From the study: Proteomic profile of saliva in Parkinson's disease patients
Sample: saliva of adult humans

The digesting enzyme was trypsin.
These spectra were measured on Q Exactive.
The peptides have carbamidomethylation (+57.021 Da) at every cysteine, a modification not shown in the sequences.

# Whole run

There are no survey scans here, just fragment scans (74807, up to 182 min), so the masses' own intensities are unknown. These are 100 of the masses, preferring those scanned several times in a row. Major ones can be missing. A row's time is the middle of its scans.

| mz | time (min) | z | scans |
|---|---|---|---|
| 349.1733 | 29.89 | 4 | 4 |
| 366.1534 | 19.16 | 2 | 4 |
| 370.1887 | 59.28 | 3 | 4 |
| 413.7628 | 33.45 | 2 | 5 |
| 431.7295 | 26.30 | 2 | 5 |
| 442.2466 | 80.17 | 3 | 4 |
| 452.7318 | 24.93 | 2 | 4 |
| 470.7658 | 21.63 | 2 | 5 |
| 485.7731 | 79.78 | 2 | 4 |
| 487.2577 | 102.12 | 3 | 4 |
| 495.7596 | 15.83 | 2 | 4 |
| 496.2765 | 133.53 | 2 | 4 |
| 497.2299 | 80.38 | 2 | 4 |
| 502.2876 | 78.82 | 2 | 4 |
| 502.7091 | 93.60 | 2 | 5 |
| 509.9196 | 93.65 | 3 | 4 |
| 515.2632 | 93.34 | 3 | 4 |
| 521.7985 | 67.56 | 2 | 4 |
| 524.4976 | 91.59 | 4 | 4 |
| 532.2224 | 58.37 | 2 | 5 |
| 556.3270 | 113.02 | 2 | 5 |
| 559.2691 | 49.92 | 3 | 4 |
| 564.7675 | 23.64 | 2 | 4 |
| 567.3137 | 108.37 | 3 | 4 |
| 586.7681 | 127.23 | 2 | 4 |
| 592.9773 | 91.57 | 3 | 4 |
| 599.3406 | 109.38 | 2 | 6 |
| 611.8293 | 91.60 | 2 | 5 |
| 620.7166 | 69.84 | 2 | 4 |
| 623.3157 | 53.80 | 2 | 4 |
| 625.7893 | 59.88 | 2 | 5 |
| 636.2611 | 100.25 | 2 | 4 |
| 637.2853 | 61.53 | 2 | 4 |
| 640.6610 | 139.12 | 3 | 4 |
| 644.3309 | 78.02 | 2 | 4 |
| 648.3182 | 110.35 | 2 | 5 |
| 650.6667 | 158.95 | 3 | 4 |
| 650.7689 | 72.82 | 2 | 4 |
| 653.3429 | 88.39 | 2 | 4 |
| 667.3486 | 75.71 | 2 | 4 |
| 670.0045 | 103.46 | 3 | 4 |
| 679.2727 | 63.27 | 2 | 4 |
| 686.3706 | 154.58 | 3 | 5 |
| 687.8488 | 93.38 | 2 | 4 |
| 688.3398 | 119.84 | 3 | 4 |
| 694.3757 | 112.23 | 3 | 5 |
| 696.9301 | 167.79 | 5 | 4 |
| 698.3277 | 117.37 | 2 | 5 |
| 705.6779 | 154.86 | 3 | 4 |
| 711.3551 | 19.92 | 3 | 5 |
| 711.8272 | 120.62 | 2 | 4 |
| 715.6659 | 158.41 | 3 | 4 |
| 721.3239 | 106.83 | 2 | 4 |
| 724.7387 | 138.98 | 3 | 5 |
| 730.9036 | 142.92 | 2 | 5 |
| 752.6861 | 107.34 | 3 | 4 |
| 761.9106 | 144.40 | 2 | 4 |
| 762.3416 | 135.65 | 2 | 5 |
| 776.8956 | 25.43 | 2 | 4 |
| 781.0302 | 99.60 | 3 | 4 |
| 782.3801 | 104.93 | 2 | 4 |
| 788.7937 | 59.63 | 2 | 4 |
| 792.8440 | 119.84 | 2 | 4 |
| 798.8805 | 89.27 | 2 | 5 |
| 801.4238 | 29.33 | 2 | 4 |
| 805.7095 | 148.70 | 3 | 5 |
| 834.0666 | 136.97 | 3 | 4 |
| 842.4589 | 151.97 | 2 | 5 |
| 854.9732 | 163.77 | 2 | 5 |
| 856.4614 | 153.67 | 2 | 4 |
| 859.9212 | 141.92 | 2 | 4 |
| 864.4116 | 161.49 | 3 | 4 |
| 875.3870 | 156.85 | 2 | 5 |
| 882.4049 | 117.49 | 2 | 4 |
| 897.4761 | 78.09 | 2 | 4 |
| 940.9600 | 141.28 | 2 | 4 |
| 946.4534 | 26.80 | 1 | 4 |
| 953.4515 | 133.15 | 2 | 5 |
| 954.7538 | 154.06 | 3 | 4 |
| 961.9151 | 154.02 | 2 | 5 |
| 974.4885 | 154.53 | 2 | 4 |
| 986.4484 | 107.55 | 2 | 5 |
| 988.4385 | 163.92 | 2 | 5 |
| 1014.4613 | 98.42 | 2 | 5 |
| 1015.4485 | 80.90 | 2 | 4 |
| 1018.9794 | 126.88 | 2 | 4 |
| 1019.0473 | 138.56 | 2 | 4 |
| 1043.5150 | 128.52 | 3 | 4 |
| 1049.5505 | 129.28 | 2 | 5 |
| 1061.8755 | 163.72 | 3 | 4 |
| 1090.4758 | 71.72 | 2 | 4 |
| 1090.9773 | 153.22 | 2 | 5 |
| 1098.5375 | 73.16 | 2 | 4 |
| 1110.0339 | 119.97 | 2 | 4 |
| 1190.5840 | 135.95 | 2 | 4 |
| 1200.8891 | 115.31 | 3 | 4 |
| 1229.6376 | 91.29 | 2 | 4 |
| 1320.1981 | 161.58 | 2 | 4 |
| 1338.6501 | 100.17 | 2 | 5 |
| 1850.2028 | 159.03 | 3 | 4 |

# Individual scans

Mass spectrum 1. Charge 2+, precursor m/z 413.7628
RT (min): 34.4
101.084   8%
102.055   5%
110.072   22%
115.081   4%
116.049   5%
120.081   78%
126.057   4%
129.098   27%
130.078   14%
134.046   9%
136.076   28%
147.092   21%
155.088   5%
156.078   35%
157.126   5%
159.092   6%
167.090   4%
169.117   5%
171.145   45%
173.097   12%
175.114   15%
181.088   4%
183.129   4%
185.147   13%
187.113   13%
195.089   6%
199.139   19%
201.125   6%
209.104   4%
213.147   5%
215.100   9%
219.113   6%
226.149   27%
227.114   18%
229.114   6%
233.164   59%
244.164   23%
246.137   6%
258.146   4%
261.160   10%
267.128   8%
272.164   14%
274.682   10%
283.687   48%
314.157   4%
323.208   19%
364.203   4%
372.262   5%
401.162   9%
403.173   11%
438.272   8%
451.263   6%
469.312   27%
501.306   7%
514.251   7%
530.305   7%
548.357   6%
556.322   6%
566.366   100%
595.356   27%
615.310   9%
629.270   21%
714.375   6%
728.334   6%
ID: LFPPKPK
Probability correct: 0.80
Other possibilities: IFPPKPK (0.05)
Source protein: Immunoglobulin gamma-1 heavy chain (P0DOX5) (or a close relative)
Peak labels for the leading candidate: y2 +PK at 244.164, y3 +K at 372.262, y4 +P at 469.312, y5 +P at 566.366, y5++ at 283.687, b2 +LF at 261.160, a2 at 233.164, int PPK at 323.208, imm(F) at 120.081

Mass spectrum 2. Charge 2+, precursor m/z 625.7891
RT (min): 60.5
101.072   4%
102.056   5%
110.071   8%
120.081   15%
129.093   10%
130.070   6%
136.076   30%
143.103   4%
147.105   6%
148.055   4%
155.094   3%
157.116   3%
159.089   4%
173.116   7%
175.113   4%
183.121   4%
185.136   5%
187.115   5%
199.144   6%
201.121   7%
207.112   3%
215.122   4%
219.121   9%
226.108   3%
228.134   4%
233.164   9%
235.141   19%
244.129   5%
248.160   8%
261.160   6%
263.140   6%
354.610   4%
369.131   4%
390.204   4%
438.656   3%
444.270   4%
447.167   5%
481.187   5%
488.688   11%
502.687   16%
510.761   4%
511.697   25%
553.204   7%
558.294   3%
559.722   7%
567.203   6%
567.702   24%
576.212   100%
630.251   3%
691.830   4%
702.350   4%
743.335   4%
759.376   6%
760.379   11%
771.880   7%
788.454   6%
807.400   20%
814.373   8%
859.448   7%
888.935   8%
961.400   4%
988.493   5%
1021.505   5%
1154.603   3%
ID: FSHEEIAM[+15.9949]ATV
Probability correct: 0.55
Source protein: Fructose-bisphosphate aldolase A (ALDOA, P04075), if the peptide is right
Peak labels: b5 at 630.251, b6 +I at 743.335, b7 +A at 814.373, b8 +M[+15.9949] at 961.400, y2-H2O at 201.121, a2 at 207.112, imm(E) at 102.056, imm(H) at 110.071, imm(F) at 120.081

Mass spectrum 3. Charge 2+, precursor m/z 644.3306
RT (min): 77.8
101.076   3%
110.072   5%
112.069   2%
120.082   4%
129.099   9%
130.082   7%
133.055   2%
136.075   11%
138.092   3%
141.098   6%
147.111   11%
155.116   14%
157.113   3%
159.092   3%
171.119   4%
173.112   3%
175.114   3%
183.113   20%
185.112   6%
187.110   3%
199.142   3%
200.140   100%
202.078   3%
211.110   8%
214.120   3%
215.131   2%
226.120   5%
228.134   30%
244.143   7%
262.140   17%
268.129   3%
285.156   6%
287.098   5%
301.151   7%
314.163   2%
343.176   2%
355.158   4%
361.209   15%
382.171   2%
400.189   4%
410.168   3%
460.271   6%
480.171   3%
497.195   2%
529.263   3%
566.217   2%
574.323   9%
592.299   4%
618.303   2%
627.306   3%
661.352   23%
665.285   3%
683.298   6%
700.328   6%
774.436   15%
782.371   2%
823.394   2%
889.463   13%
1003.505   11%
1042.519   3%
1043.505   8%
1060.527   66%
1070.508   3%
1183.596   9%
ID: NLGNDLSNVVDK
Probability correct: 0.99
Source protein: BPI fold-containing family A member 2 (BPIFA2, Q96DR5)
Peak labels: y1 +K at 147.111, y2 +D at 262.140, y3 +V at 361.209, y5 +NV at 574.323, y6 +S at 661.352, y7 +L at 774.436, y8 +D at 889.463, y9 +N at 1003.505, y10 +G at 1060.527, b2 +NL at 228.134, b3 +G at 285.156, b6 +NDL at 627.306, y10-H2O at 1042.519, y10-NH3 at 1043.505, b2-NH3 at 211.110, b3-NH3 at 268.129, b4-NH3 at 382.171, b5-NH3 at 497.195, a2 at 200.140, int VV at 199.142, int NV at 214.120, int GND at 287.098, int SNV at 301.151

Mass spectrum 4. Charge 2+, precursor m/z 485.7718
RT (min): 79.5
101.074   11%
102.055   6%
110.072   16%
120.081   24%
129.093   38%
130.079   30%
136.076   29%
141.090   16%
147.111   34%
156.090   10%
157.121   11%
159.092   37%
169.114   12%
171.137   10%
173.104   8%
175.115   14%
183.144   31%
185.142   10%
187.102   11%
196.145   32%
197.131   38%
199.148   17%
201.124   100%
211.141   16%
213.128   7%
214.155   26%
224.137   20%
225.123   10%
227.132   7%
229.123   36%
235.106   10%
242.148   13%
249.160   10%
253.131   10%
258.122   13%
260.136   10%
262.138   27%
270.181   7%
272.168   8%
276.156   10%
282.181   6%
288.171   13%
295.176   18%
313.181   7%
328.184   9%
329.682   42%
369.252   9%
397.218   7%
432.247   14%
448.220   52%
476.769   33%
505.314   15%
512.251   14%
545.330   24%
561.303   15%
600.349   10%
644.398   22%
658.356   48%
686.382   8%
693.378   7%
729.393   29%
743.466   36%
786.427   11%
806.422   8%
ID: QLAPIWDK
Probability correct: 0.99
Source protein: Protein disulfide-isomerase (P4HB, P07237)
Peak labels: y1 +K at 147.111, y2 +D at 262.138, y3 +W at 448.220, y4 +I at 561.303, y5 +P at 658.356, y5++ at 329.682, y6 +A at 729.393, b2 +QL at 242.148, b2-H2O at 224.137, b2-NH3 at 225.123, b3-H2O at 295.176, b5-H2O at 505.314, b7-H2O at 806.422, a2 at 214.155, prec-H2O++ at 476.769, int LAP at 282.181, int PIWD at 512.251, imm(W) at 159.092

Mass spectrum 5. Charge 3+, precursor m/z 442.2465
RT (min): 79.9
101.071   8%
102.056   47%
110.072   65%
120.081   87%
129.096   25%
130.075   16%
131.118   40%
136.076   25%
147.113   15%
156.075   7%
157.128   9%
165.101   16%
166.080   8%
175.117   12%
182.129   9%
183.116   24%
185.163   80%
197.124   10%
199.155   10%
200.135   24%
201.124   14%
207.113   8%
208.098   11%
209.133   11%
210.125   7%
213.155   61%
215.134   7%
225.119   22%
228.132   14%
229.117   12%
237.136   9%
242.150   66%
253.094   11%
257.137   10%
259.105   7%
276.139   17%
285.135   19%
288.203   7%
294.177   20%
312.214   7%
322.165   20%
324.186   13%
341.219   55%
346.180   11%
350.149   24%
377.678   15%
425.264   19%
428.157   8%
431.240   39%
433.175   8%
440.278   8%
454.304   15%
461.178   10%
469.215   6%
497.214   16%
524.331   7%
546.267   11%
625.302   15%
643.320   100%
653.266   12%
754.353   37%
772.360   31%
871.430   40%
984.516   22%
ID: IQVLVEPDHFK
Probability correct: 0.99
Source protein: Galectin-3 (LGALS3, P17931)
Peak labels: y1 +K at 147.113, y3 +HF at 431.240, y4 +D at 546.267, y5 +P at 643.320, y5++ at 322.165, y6 +E at 772.360, y7 +V at 871.430, y8 +L at 984.516, b2 +IQ at 242.150, b3 +V at 341.219, b4 +L at 454.304, y5-H2O at 625.302, y6-H2O at 754.353, y6-H2O++ at 377.678, int VE-CO at 201.124, int QV at 228.132, int VE at 229.117, int DH at 253.094, int HF at 285.135, int PDH at 350.149, int PDHF at 497.214, imm(Q) at 101.071, imm(E) at 102.056, imm(H) at 110.072, imm(F) at 120.081

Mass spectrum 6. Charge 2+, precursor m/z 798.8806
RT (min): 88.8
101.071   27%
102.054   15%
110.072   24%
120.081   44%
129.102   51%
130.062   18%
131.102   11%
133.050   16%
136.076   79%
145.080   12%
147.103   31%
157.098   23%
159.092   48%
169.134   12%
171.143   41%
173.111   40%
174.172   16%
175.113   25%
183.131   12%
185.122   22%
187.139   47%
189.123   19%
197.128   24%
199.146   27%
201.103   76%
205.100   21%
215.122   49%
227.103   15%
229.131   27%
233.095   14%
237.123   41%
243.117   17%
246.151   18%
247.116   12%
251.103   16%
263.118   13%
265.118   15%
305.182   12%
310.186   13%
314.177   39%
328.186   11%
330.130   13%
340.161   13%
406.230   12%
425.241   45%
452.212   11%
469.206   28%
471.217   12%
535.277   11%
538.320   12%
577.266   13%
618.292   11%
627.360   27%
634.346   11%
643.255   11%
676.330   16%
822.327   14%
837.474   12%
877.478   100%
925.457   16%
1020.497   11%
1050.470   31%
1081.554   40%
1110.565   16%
ID: AEEWGVQYVETSAK
Probability correct: 0.99
Source protein: Ras-related protein Ral-B (RALB, P11234)
Peak labels: y3 +SAK at 305.182, y4 +T at 406.230, y5 +E at 535.277, y6 +V at 634.346, y8 +QY at 925.457, y10 +GV at 1081.554, b3 +AEE at 330.130, y1-H2O at 129.102, imm(Q) at 101.071, imm(E) at 102.054, imm(Y) at 136.076, imm(W) at 159.092

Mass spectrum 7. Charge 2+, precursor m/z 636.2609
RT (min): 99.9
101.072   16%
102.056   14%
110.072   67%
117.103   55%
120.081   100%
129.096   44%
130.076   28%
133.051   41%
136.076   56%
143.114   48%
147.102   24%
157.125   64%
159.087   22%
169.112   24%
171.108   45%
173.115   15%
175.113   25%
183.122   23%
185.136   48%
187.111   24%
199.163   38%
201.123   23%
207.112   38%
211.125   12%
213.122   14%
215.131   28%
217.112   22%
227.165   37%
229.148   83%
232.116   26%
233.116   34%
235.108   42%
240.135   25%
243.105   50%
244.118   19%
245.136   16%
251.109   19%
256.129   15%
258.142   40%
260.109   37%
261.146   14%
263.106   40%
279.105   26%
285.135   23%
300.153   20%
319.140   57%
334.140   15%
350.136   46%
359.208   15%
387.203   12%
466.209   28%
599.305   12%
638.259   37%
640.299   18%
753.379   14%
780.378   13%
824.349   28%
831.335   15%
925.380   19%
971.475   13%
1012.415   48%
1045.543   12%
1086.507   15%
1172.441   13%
ID: VCSTWGDFHY
Probability correct: 0.99
Source protein: Mucin-5B (MUC5B, Q9HC84)
Peak labels: y2 +HY at 319.140, y3 +F at 466.209, y5 +GD at 638.259, y6 +W at 824.349, y7 +T at 925.380, y8 +S at 1012.415, y9 +C at 1172.441, b2 +VC at 260.109, imm(H) at 110.072, imm(F) at 120.081, imm(Y) at 136.076

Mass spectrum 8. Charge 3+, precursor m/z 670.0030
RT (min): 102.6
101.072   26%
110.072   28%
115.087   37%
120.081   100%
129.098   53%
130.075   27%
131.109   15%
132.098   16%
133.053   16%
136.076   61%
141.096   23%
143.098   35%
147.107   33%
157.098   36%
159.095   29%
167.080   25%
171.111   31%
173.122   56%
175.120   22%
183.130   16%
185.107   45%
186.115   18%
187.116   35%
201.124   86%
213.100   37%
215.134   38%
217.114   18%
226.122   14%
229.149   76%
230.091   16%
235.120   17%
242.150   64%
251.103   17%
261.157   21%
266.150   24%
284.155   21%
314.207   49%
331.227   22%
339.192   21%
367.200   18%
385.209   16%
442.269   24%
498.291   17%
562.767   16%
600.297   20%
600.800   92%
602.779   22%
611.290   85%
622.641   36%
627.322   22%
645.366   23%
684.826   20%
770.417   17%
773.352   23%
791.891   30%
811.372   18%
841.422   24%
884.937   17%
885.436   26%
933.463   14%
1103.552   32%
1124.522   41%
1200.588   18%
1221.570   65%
ID: AAPSVTLFPPSSEELQANK with a sodium ion in place of a proton (+21.982 Da) (unlocalised)
Probability correct: 0.40
Source protein: Immunoglobulin lambda constant 2 (IGLC2, P0DOY2) (or a close relative), if the peptide is right
Peak labels: y2 +NK at 261.157, y10 at 1124.522, y10++ at 562.767, y11 +P at 1221.570, y11++ at 611.290, y12++ +F at 684.826, y14++ +TL at 791.891, y15++ +V at 841.422, y16++ +S at 884.937, y17++ +P at 933.463, y11-NH3++ at 602.779, a2 at 115.087, int VTL at 314.207, int PSVT at 385.209, int PSVTL at 498.291, int PSVTLF at 645.366, imm(Q) at 101.072, imm(F) at 120.081, y16++ isotope at 885.436

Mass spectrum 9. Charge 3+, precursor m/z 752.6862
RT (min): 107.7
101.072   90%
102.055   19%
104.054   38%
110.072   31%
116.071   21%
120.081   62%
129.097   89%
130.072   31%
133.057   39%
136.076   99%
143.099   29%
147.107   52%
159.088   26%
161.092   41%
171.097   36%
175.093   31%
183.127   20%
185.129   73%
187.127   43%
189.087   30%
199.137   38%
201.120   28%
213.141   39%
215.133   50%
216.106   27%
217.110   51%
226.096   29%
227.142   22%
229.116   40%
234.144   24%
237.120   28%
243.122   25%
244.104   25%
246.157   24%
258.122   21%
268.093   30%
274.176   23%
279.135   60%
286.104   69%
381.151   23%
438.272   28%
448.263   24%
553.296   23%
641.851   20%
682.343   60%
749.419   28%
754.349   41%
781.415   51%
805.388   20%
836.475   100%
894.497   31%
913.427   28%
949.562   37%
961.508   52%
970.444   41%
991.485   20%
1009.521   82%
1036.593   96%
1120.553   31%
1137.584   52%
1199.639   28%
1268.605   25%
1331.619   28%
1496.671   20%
ID: TSQNSELNNMQDLVEDYKK
Probability correct: 0.99
Source protein: Keratin, type II cytoskeletal 2 epidermal (KRT2, P35908) (or a close relative)
Peak labels: y3 +YKK at 438.272, y4 +D at 553.296, y5 +E at 682.343, y6 +V at 781.415, y7 +L at 894.497, y8 +D at 1009.521, y9 +Q at 1137.584, y10 +M at 1268.605, y13++ +LNN at 805.388, y15++ +SE at 913.427, y16++ +N at 970.444, b2 +TS at 189.087, y9-NH3 at 1120.553, a2 at 161.092, imm(Q) at 101.072, imm(E) at 102.055, imm(M) at 104.054, imm(Y) at 136.076

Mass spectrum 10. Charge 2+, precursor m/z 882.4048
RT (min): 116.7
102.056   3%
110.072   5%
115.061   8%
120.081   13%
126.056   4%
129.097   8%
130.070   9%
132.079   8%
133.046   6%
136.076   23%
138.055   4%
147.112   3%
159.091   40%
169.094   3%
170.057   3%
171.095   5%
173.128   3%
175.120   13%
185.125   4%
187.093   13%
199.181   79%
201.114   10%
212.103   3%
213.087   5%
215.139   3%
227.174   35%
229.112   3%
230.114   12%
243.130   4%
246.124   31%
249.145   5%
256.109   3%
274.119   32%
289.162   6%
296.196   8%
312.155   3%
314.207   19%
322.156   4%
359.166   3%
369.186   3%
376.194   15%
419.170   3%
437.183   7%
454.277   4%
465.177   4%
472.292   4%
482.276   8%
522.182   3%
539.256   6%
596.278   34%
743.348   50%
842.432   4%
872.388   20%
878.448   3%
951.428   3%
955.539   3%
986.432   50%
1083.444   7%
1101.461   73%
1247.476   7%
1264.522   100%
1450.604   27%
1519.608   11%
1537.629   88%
ID: LISWYDNEFGYSNR
Probability correct: 0.99
Source protein: Glyceraldehyde-3-phosphate dehydrogenase (GAPDH, P04406)
Peak labels: y1 +R at 175.120, y2 +N at 289.162, y3 +S at 376.194, y4 +Y at 539.256, y5 +G at 596.278, y6 +F at 743.348, y7 +E at 872.388, y8 +N at 986.432, y9 +D at 1101.461, y10 +Y at 1264.522, y11 +W at 1450.604, y12 +S at 1537.629, b2 +LI at 227.174, b3 +S at 314.207, y3-NH3 at 359.166, y9-H2O at 1083.444, b3-H2O at 296.196, b4-H2O at 482.276, a2 at 199.181, int SW-CO at 246.124, int SW-H2O at 256.109, int SW at 274.119, int SWY-H2O at 419.170, int SWY at 437.183, int WYD at 465.177, int YDNE at 522.182, imm(E) at 102.056, imm(F) at 120.081, imm(Y) at 136.076, imm(W) at 159.091

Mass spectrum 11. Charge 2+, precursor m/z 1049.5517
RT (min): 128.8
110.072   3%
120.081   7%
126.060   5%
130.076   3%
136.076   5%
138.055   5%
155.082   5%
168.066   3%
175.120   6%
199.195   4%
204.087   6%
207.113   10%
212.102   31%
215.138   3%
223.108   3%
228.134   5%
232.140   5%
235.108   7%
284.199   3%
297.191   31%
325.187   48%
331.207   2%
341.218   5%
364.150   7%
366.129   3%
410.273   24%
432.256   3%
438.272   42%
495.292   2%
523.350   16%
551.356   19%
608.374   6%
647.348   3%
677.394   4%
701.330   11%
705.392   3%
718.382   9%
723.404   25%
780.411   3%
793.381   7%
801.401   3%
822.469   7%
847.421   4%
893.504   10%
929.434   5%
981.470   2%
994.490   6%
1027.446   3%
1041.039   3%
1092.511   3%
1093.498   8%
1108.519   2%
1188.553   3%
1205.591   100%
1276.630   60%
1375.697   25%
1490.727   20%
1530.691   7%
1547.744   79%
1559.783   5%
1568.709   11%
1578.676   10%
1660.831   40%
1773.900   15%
ID: PGGLLLGDVAPNFEANTTVGR
Probability correct: 0.99
Source protein: Peroxiredoxin-6 (PRDX6, P30041)
Peak labels: y1 +R at 175.120, y2 +G at 232.140, y3 +V at 331.207, y4 +T at 432.256, y6 +NT at 647.348, y7 +A at 718.382, y8 +E at 847.421, y9 +F at 994.490, y10 +N at 1108.519, y11 +P at 1205.591, y12 +A at 1276.630, y13 +V at 1375.697, y14 +D at 1490.727, y15 +G at 1547.744, y16 +L at 1660.831, y17 +L at 1773.900, b2 +PG at 155.082, b3 +G at 212.102, b4 +L at 325.187, b5 +L at 438.272, b6 +L at 551.356, b7 +G at 608.374, b8 +D at 723.404, b9 +V at 822.469, b10 +A at 893.504, y11-NH3 at 1188.553, y15-NH3 at 1530.691, b8-H2O at 705.392, a4 at 297.191, a5 at 410.273, prec-NH3++ at 1041.039, int GGL at 228.134, int GLL at 284.199, int GGLL at 341.218, imm(F) at 120.081

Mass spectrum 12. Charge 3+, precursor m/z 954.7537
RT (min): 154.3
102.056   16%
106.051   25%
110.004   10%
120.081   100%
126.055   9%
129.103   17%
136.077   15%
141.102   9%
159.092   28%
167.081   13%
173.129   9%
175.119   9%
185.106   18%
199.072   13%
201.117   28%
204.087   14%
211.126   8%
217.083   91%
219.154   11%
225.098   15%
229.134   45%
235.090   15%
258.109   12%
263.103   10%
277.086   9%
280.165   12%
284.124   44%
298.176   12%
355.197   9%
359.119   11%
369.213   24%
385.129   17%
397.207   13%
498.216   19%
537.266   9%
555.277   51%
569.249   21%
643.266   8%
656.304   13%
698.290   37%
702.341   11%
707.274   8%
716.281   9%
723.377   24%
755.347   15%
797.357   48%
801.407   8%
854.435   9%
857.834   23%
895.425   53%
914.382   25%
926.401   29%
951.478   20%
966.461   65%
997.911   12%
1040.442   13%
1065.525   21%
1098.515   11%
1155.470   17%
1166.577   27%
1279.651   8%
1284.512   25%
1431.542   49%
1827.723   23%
ID: SHCIAEVENDEM[+15.9949]PADLPSLAADFVES
Probability correct: 0.99
Source protein: Albumin (ALB, P02768)
Peak labels: y1 +S at 106.051, y2 +E at 235.090, b2 +SH at 225.098, b3 +C at 385.129, b4 +I at 498.216, b5 +A at 569.249, b6 +E at 698.290, b7 +V at 797.357, b8 +E at 926.401, b9 +N at 1040.442, b10 +D at 1155.470, b11 +E at 1284.512, b12 +M[+15.9949] at 1431.542, b12++ at 716.281, b15++ +PAD at 857.834, b16++ +L at 914.382, y2-H2O at 217.083, b12-H2O++ at 707.274, b18-NH3++ at 997.911, int AAD at 258.109, int DF at 263.103, int EM[+15.9949] at 277.086, int LPS-H2O at 280.165, int PAD at 284.124, int LPS at 298.176, int END at 359.119, int PSLA at 369.213, int PADL at 397.207, int PSLAAD at 555.277, imm(E) at 102.056, imm(F) at 120.081

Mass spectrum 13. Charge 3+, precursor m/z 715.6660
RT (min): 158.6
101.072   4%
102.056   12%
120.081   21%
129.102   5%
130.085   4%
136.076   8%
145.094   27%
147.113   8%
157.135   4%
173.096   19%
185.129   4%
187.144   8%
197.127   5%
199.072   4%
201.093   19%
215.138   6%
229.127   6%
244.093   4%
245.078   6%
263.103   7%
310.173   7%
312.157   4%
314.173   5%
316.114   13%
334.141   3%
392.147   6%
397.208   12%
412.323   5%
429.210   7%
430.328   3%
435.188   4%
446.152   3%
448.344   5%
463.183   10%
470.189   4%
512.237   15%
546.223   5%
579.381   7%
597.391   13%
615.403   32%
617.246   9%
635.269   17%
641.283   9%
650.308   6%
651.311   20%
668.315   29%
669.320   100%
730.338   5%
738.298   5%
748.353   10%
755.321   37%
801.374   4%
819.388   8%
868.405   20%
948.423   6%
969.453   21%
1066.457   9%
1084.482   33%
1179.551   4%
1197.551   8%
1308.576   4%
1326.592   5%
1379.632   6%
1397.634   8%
ID: TAFDEAIAELDTLNEDSYK
Probability correct: 0.99
Source protein: 14-3-3 protein theta (YWHAQ, P27348)
Peak labels: y1 +K at 147.113, y2 +Y at 310.173, y3 +S at 397.208, y4 +D at 512.237, y5 +E at 641.283, y6 +N at 755.321, y7 +L at 868.405, y8 +T at 969.453, y9 +D at 1084.482, y10 +L at 1197.551, y11 +E at 1326.592, y12 +A at 1397.634, b4 at 435.188, b6 +EA at 635.269, b7 +I at 748.353, b8 +A at 819.388, b9 +E at 948.423, y1-H2O at 129.102, y1-NH3 at 130.085, y6-NH3 at 738.298, y9-H2O at 1066.457, y10-H2O at 1179.551, y11-H2O at 1308.576, y12-H2O at 1379.632, b5-H2O at 546.223, b7-H2O at 730.338, b8-H2O at 801.374, int AI-CO at 157.135, int AI at 185.129, int TL-CO at 187.144, int TL-H2O at 197.127, int TL at 215.138, int NE at 244.093, int DE at 245.078, int FD at 263.103, int EAI at 314.173, int DEA at 316.114, int AFD at 334.141, int FDE at 392.147, int NEDS at 446.152, int AFDE at 463.183, imm(E) at 102.056, imm(F) at 120.081, imm(Y) at 136.076

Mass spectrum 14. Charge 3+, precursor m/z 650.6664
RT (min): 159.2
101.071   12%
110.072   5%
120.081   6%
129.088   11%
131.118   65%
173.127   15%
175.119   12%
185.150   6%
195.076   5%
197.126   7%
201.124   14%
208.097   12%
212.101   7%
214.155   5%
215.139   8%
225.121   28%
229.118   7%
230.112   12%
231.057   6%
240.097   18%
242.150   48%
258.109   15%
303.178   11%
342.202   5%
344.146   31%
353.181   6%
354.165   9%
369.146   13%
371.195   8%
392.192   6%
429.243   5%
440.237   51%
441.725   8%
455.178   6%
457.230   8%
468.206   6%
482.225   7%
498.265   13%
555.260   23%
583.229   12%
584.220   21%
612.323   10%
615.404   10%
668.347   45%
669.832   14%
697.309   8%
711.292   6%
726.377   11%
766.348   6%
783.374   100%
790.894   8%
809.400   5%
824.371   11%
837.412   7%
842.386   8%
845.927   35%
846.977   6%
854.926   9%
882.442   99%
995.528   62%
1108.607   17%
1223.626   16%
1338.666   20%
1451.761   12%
ID: LQQELDDLLVDLDHQR
Probability correct: 0.99
Source protein: Myosin-9 (MYH9, P35579)
Peak labels: y1 +R at 175.119, y2 +Q at 303.178, y3 +H at 440.237, y4 +D at 555.260, y5 +L at 668.347, y6 +D at 783.374, y6++ at 392.192, y7 +V at 882.442, y7++ at 441.725, y8 +L at 995.528, y8++ at 498.265, y9 +L at 1108.607, y10 +D at 1223.626, y11 +D at 1338.666, y11++ at 669.832, y12 +L at 1451.761, y12++ at 726.377, y13++ +E at 790.894, y14++ +Q at 854.926, b2 +LQ at 242.150, b7 at 842.386, y6-NH3 at 766.348, y14-H2O++ at 845.927, b2-NH3 at 225.121, b3-NH3 at 353.181, b4-NH3 at 482.225, b7-H2O at 824.371, a2 at 214.155, int LD-CO at 201.124, int LD at 229.118, int QE-CO at 230.112, int QE-H2O at 240.097, int QE at 258.109, int DLL at 342.202, int LDD at 344.146, int QEL at 371.195, int LDDL at 457.230, imm(Q) at 101.071, imm(H) at 110.072

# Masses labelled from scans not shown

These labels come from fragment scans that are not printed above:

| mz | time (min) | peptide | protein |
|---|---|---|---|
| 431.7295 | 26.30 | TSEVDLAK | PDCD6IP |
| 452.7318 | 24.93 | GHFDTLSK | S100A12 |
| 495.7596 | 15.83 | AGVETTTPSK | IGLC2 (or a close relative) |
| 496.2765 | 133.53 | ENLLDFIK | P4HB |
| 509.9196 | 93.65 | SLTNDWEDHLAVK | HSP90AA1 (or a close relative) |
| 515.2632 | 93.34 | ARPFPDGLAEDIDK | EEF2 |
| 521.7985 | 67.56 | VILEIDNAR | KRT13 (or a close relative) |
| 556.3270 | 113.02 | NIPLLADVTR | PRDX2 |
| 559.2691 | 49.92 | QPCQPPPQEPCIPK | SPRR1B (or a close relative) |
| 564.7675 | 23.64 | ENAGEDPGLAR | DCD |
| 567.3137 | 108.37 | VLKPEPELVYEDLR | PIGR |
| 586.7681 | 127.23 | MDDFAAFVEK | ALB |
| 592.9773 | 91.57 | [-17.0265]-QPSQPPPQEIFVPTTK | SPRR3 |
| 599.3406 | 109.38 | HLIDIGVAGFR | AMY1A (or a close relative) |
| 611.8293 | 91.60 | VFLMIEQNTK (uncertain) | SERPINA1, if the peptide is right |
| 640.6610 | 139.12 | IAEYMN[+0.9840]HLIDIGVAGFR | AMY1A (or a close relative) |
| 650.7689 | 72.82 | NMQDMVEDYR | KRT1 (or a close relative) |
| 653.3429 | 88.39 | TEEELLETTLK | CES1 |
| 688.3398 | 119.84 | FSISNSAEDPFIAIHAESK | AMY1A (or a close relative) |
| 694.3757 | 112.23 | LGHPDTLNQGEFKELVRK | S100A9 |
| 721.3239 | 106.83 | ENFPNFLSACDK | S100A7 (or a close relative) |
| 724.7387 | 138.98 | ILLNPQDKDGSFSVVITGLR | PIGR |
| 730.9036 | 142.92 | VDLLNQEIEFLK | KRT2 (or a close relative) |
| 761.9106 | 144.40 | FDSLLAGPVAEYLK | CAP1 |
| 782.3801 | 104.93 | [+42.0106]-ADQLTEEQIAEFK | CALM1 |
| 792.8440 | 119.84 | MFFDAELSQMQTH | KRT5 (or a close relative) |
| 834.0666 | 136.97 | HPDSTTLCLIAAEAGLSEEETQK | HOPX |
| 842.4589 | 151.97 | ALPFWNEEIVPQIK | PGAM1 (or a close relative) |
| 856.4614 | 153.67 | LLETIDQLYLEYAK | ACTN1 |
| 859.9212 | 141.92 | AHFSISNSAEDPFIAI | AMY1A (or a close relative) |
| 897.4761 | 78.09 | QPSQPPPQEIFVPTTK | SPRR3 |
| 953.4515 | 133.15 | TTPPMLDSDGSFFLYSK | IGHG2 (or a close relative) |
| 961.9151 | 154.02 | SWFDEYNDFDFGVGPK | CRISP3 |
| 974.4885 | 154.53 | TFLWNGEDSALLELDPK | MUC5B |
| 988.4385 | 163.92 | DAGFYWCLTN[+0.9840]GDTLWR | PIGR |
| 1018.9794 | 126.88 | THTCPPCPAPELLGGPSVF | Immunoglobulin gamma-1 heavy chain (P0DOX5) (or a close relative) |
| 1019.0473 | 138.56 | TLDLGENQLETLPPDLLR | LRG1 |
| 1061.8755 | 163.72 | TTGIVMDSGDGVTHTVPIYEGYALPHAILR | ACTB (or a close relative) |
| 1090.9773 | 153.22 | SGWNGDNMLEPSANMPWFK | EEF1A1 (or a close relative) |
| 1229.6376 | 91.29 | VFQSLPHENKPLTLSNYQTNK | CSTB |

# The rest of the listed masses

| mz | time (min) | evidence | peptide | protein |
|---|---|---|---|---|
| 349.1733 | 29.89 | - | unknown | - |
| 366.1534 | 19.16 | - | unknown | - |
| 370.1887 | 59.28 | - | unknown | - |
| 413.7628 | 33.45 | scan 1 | LFPPKPK (I or L uncertain) | Immunoglobulin gamma-1 heavy chain (P0DOX5) (or a close relative) |
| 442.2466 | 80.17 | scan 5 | IQVLVEPDHFK | LGALS3 |
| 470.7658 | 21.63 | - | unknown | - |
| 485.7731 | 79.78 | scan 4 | QLAPIWDK | P4HB |
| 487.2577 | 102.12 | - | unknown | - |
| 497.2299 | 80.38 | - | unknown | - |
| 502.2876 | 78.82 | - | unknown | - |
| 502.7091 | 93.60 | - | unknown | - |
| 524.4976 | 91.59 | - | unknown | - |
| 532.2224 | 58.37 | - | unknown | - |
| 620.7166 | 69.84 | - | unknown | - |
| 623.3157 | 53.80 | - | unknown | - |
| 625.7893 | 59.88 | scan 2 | FSHEEIAM[+15.9949]ATV (uncertain) | ALDOA, if the peptide is right |
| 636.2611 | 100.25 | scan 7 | VCSTWGDFHY | MUC5B |
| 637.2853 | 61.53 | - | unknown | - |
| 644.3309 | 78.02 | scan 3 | NLGNDLSNVVDK | BPIFA2 |
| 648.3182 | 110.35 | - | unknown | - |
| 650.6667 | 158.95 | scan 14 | LQQELDDLLVDLDHQR | MYH9 |
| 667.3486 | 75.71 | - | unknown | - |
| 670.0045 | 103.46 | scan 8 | AAPSVTLFPPSSEELQANK with a sodium ion in place of a proton (+21.982 Da); the site is not settled (only a guess) | IGLC2 (or a close relative), if the peptide is right |
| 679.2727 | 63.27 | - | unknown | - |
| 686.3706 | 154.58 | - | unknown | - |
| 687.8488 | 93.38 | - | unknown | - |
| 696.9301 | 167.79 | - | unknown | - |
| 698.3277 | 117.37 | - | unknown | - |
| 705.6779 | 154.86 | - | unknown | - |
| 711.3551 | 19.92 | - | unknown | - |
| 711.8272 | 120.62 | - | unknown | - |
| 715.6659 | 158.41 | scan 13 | TAFDEAIAELDTLNEDSYK | YWHAQ |
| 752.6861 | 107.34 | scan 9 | TSQNSELNNMQDLVEDYKK | KRT2 (or a close relative) |
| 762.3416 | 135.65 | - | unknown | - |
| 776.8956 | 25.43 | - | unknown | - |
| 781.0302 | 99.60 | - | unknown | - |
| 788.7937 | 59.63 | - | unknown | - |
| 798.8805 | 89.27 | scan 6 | AEEWGVQYVETSAK | RALB |
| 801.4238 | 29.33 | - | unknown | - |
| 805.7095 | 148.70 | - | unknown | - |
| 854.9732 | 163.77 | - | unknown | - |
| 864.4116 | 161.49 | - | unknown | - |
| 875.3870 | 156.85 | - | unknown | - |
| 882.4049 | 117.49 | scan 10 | LISWYDNEFGYSNR | GAPDH |
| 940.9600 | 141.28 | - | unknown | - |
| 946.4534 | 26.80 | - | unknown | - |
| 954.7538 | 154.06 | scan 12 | SHCIAEVENDEM[+15.9949]PADLPSLAADFVES | ALB |
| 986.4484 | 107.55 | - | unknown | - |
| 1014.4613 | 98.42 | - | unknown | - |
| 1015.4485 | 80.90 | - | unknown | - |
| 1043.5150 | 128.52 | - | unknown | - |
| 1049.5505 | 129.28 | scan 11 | PGGLLLGDVAPNFEANTTVGR | PRDX6 |
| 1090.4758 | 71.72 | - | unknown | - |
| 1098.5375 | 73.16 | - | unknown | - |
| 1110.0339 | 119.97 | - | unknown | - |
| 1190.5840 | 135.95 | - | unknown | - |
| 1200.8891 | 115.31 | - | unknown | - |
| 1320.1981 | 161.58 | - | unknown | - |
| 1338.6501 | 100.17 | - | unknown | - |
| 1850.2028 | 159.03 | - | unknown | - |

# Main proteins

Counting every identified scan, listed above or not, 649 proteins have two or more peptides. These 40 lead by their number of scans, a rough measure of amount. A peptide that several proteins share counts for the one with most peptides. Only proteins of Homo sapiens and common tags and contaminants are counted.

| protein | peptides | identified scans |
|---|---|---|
| Mucin-5B (MUC5B, Q9HC84) | 289 | 911 |
| Albumin (ALB, P02768) | 175 | 794 |
| Cystatin-SN (CST1, P01037) | 60 | 717 |
| Keratin, type I cytoskeletal 13 (KRT13, P13646) | 76 | 374 |
| Polymeric immunoglobulin receptor (PIGR, P01833) | 108 | 361 |
| Alpha-amylase 1A (AMY1A, P0DUB6) | 103 | 353 |
| Immunoglobulin kappa light chain (P0DOX7) | 48 | 296 |
| Keratin, type II cytoskeletal 4 (KRT4, P19013) | 97 | 295 |
| Immunoglobulin heavy constant alpha 1 (IGHA1, P01876) | 74 | 283 |
| Cystatin-B (CSTB, P04080) | 44 | 254 |
| Cystatin-S (CST4, P01036) | 26 | 249 |
| Carbonic anhydrase 6 (CA6, P23280) | 60 | 225 |
| Keratin, type II cytoskeletal 1 (KRT1, P04264) | 73 | 203 |
| Protein S100-A9 (S100A9, P06702) | 31 | 187 |
| Actin, cytoplasmic 1 (ACTB, P60709) | 64 | 178 |
| Keratin, type I cytoskeletal 9 (KRT9, P35527) | 52 | 173 |
| Lactotransferrin (LTF, P02788) | 77 | 171 |
| IgGFc-binding protein (FCGBP, Q9Y6R7) | 100 | 157 |
| Cornulin (CRNN, Q9UBG3) | 59 | 151 |
| Immunoglobulin gamma-1 heavy chain (P0DOX5) | 45 | 150 |
| Protein-glutamine gamma-glutamyltransferase E (TGM3, Q08188) | 66 | 144 |
| Zinc-alpha-2-glycoprotein (AZGP1, P25311) | 47 | 143 |
| Prolactin-inducible protein (PIP, P12273) | 27 | 142 |
| Keratin, type II cytoskeletal 5 (KRT5, P13647) | 43 | 137 |
| Glutathione S-transferase P (GSTP1, P09211) | 31 | 134 |
| Keratin, type I cytoskeletal 10 (KRT10, P13645) | 57 | 126 |
| BPI fold-containing family B member 2 (BPIFB2, Q8N4F0) | 50 | 120 |
| Annexin A1 (ANXA1, P04083) | 44 | 117 |
| Lactoperoxidase (LPO, P22079) | 50 | 115 |
| Glyceraldehyde-3-phosphate dehydrogenase (GAPDH, P04406) | 37 | 113 |
| Serotransferrin (TF, P02787) | 61 | 109 |
| Alpha-actinin-4 (ACTN4, O43707) | 54 | 109 |
| Immunoglobulin lambda-1 light chain (P0DOX8) (or a close relative) | 27 | 108 |
| Alpha-enolase (ENO1, P06733) | 46 | 107 |
| 14-3-3 protein sigma (SFN, P31947) | 33 | 105 |
| Complement C3 (C3, P01024) | 69 | 104 |
| Pyruvate kinase PKM (PKM, P14618) | 38 | 98 |
| Myosin-9 (MYH9, P35579) | 55 | 96 |
| BPI fold-containing family A member 2 (BPIFA2, Q96DR5) | 36 | 93 |
| Hemoglobin subunit beta (HBB, P68871) | 24 | 87 |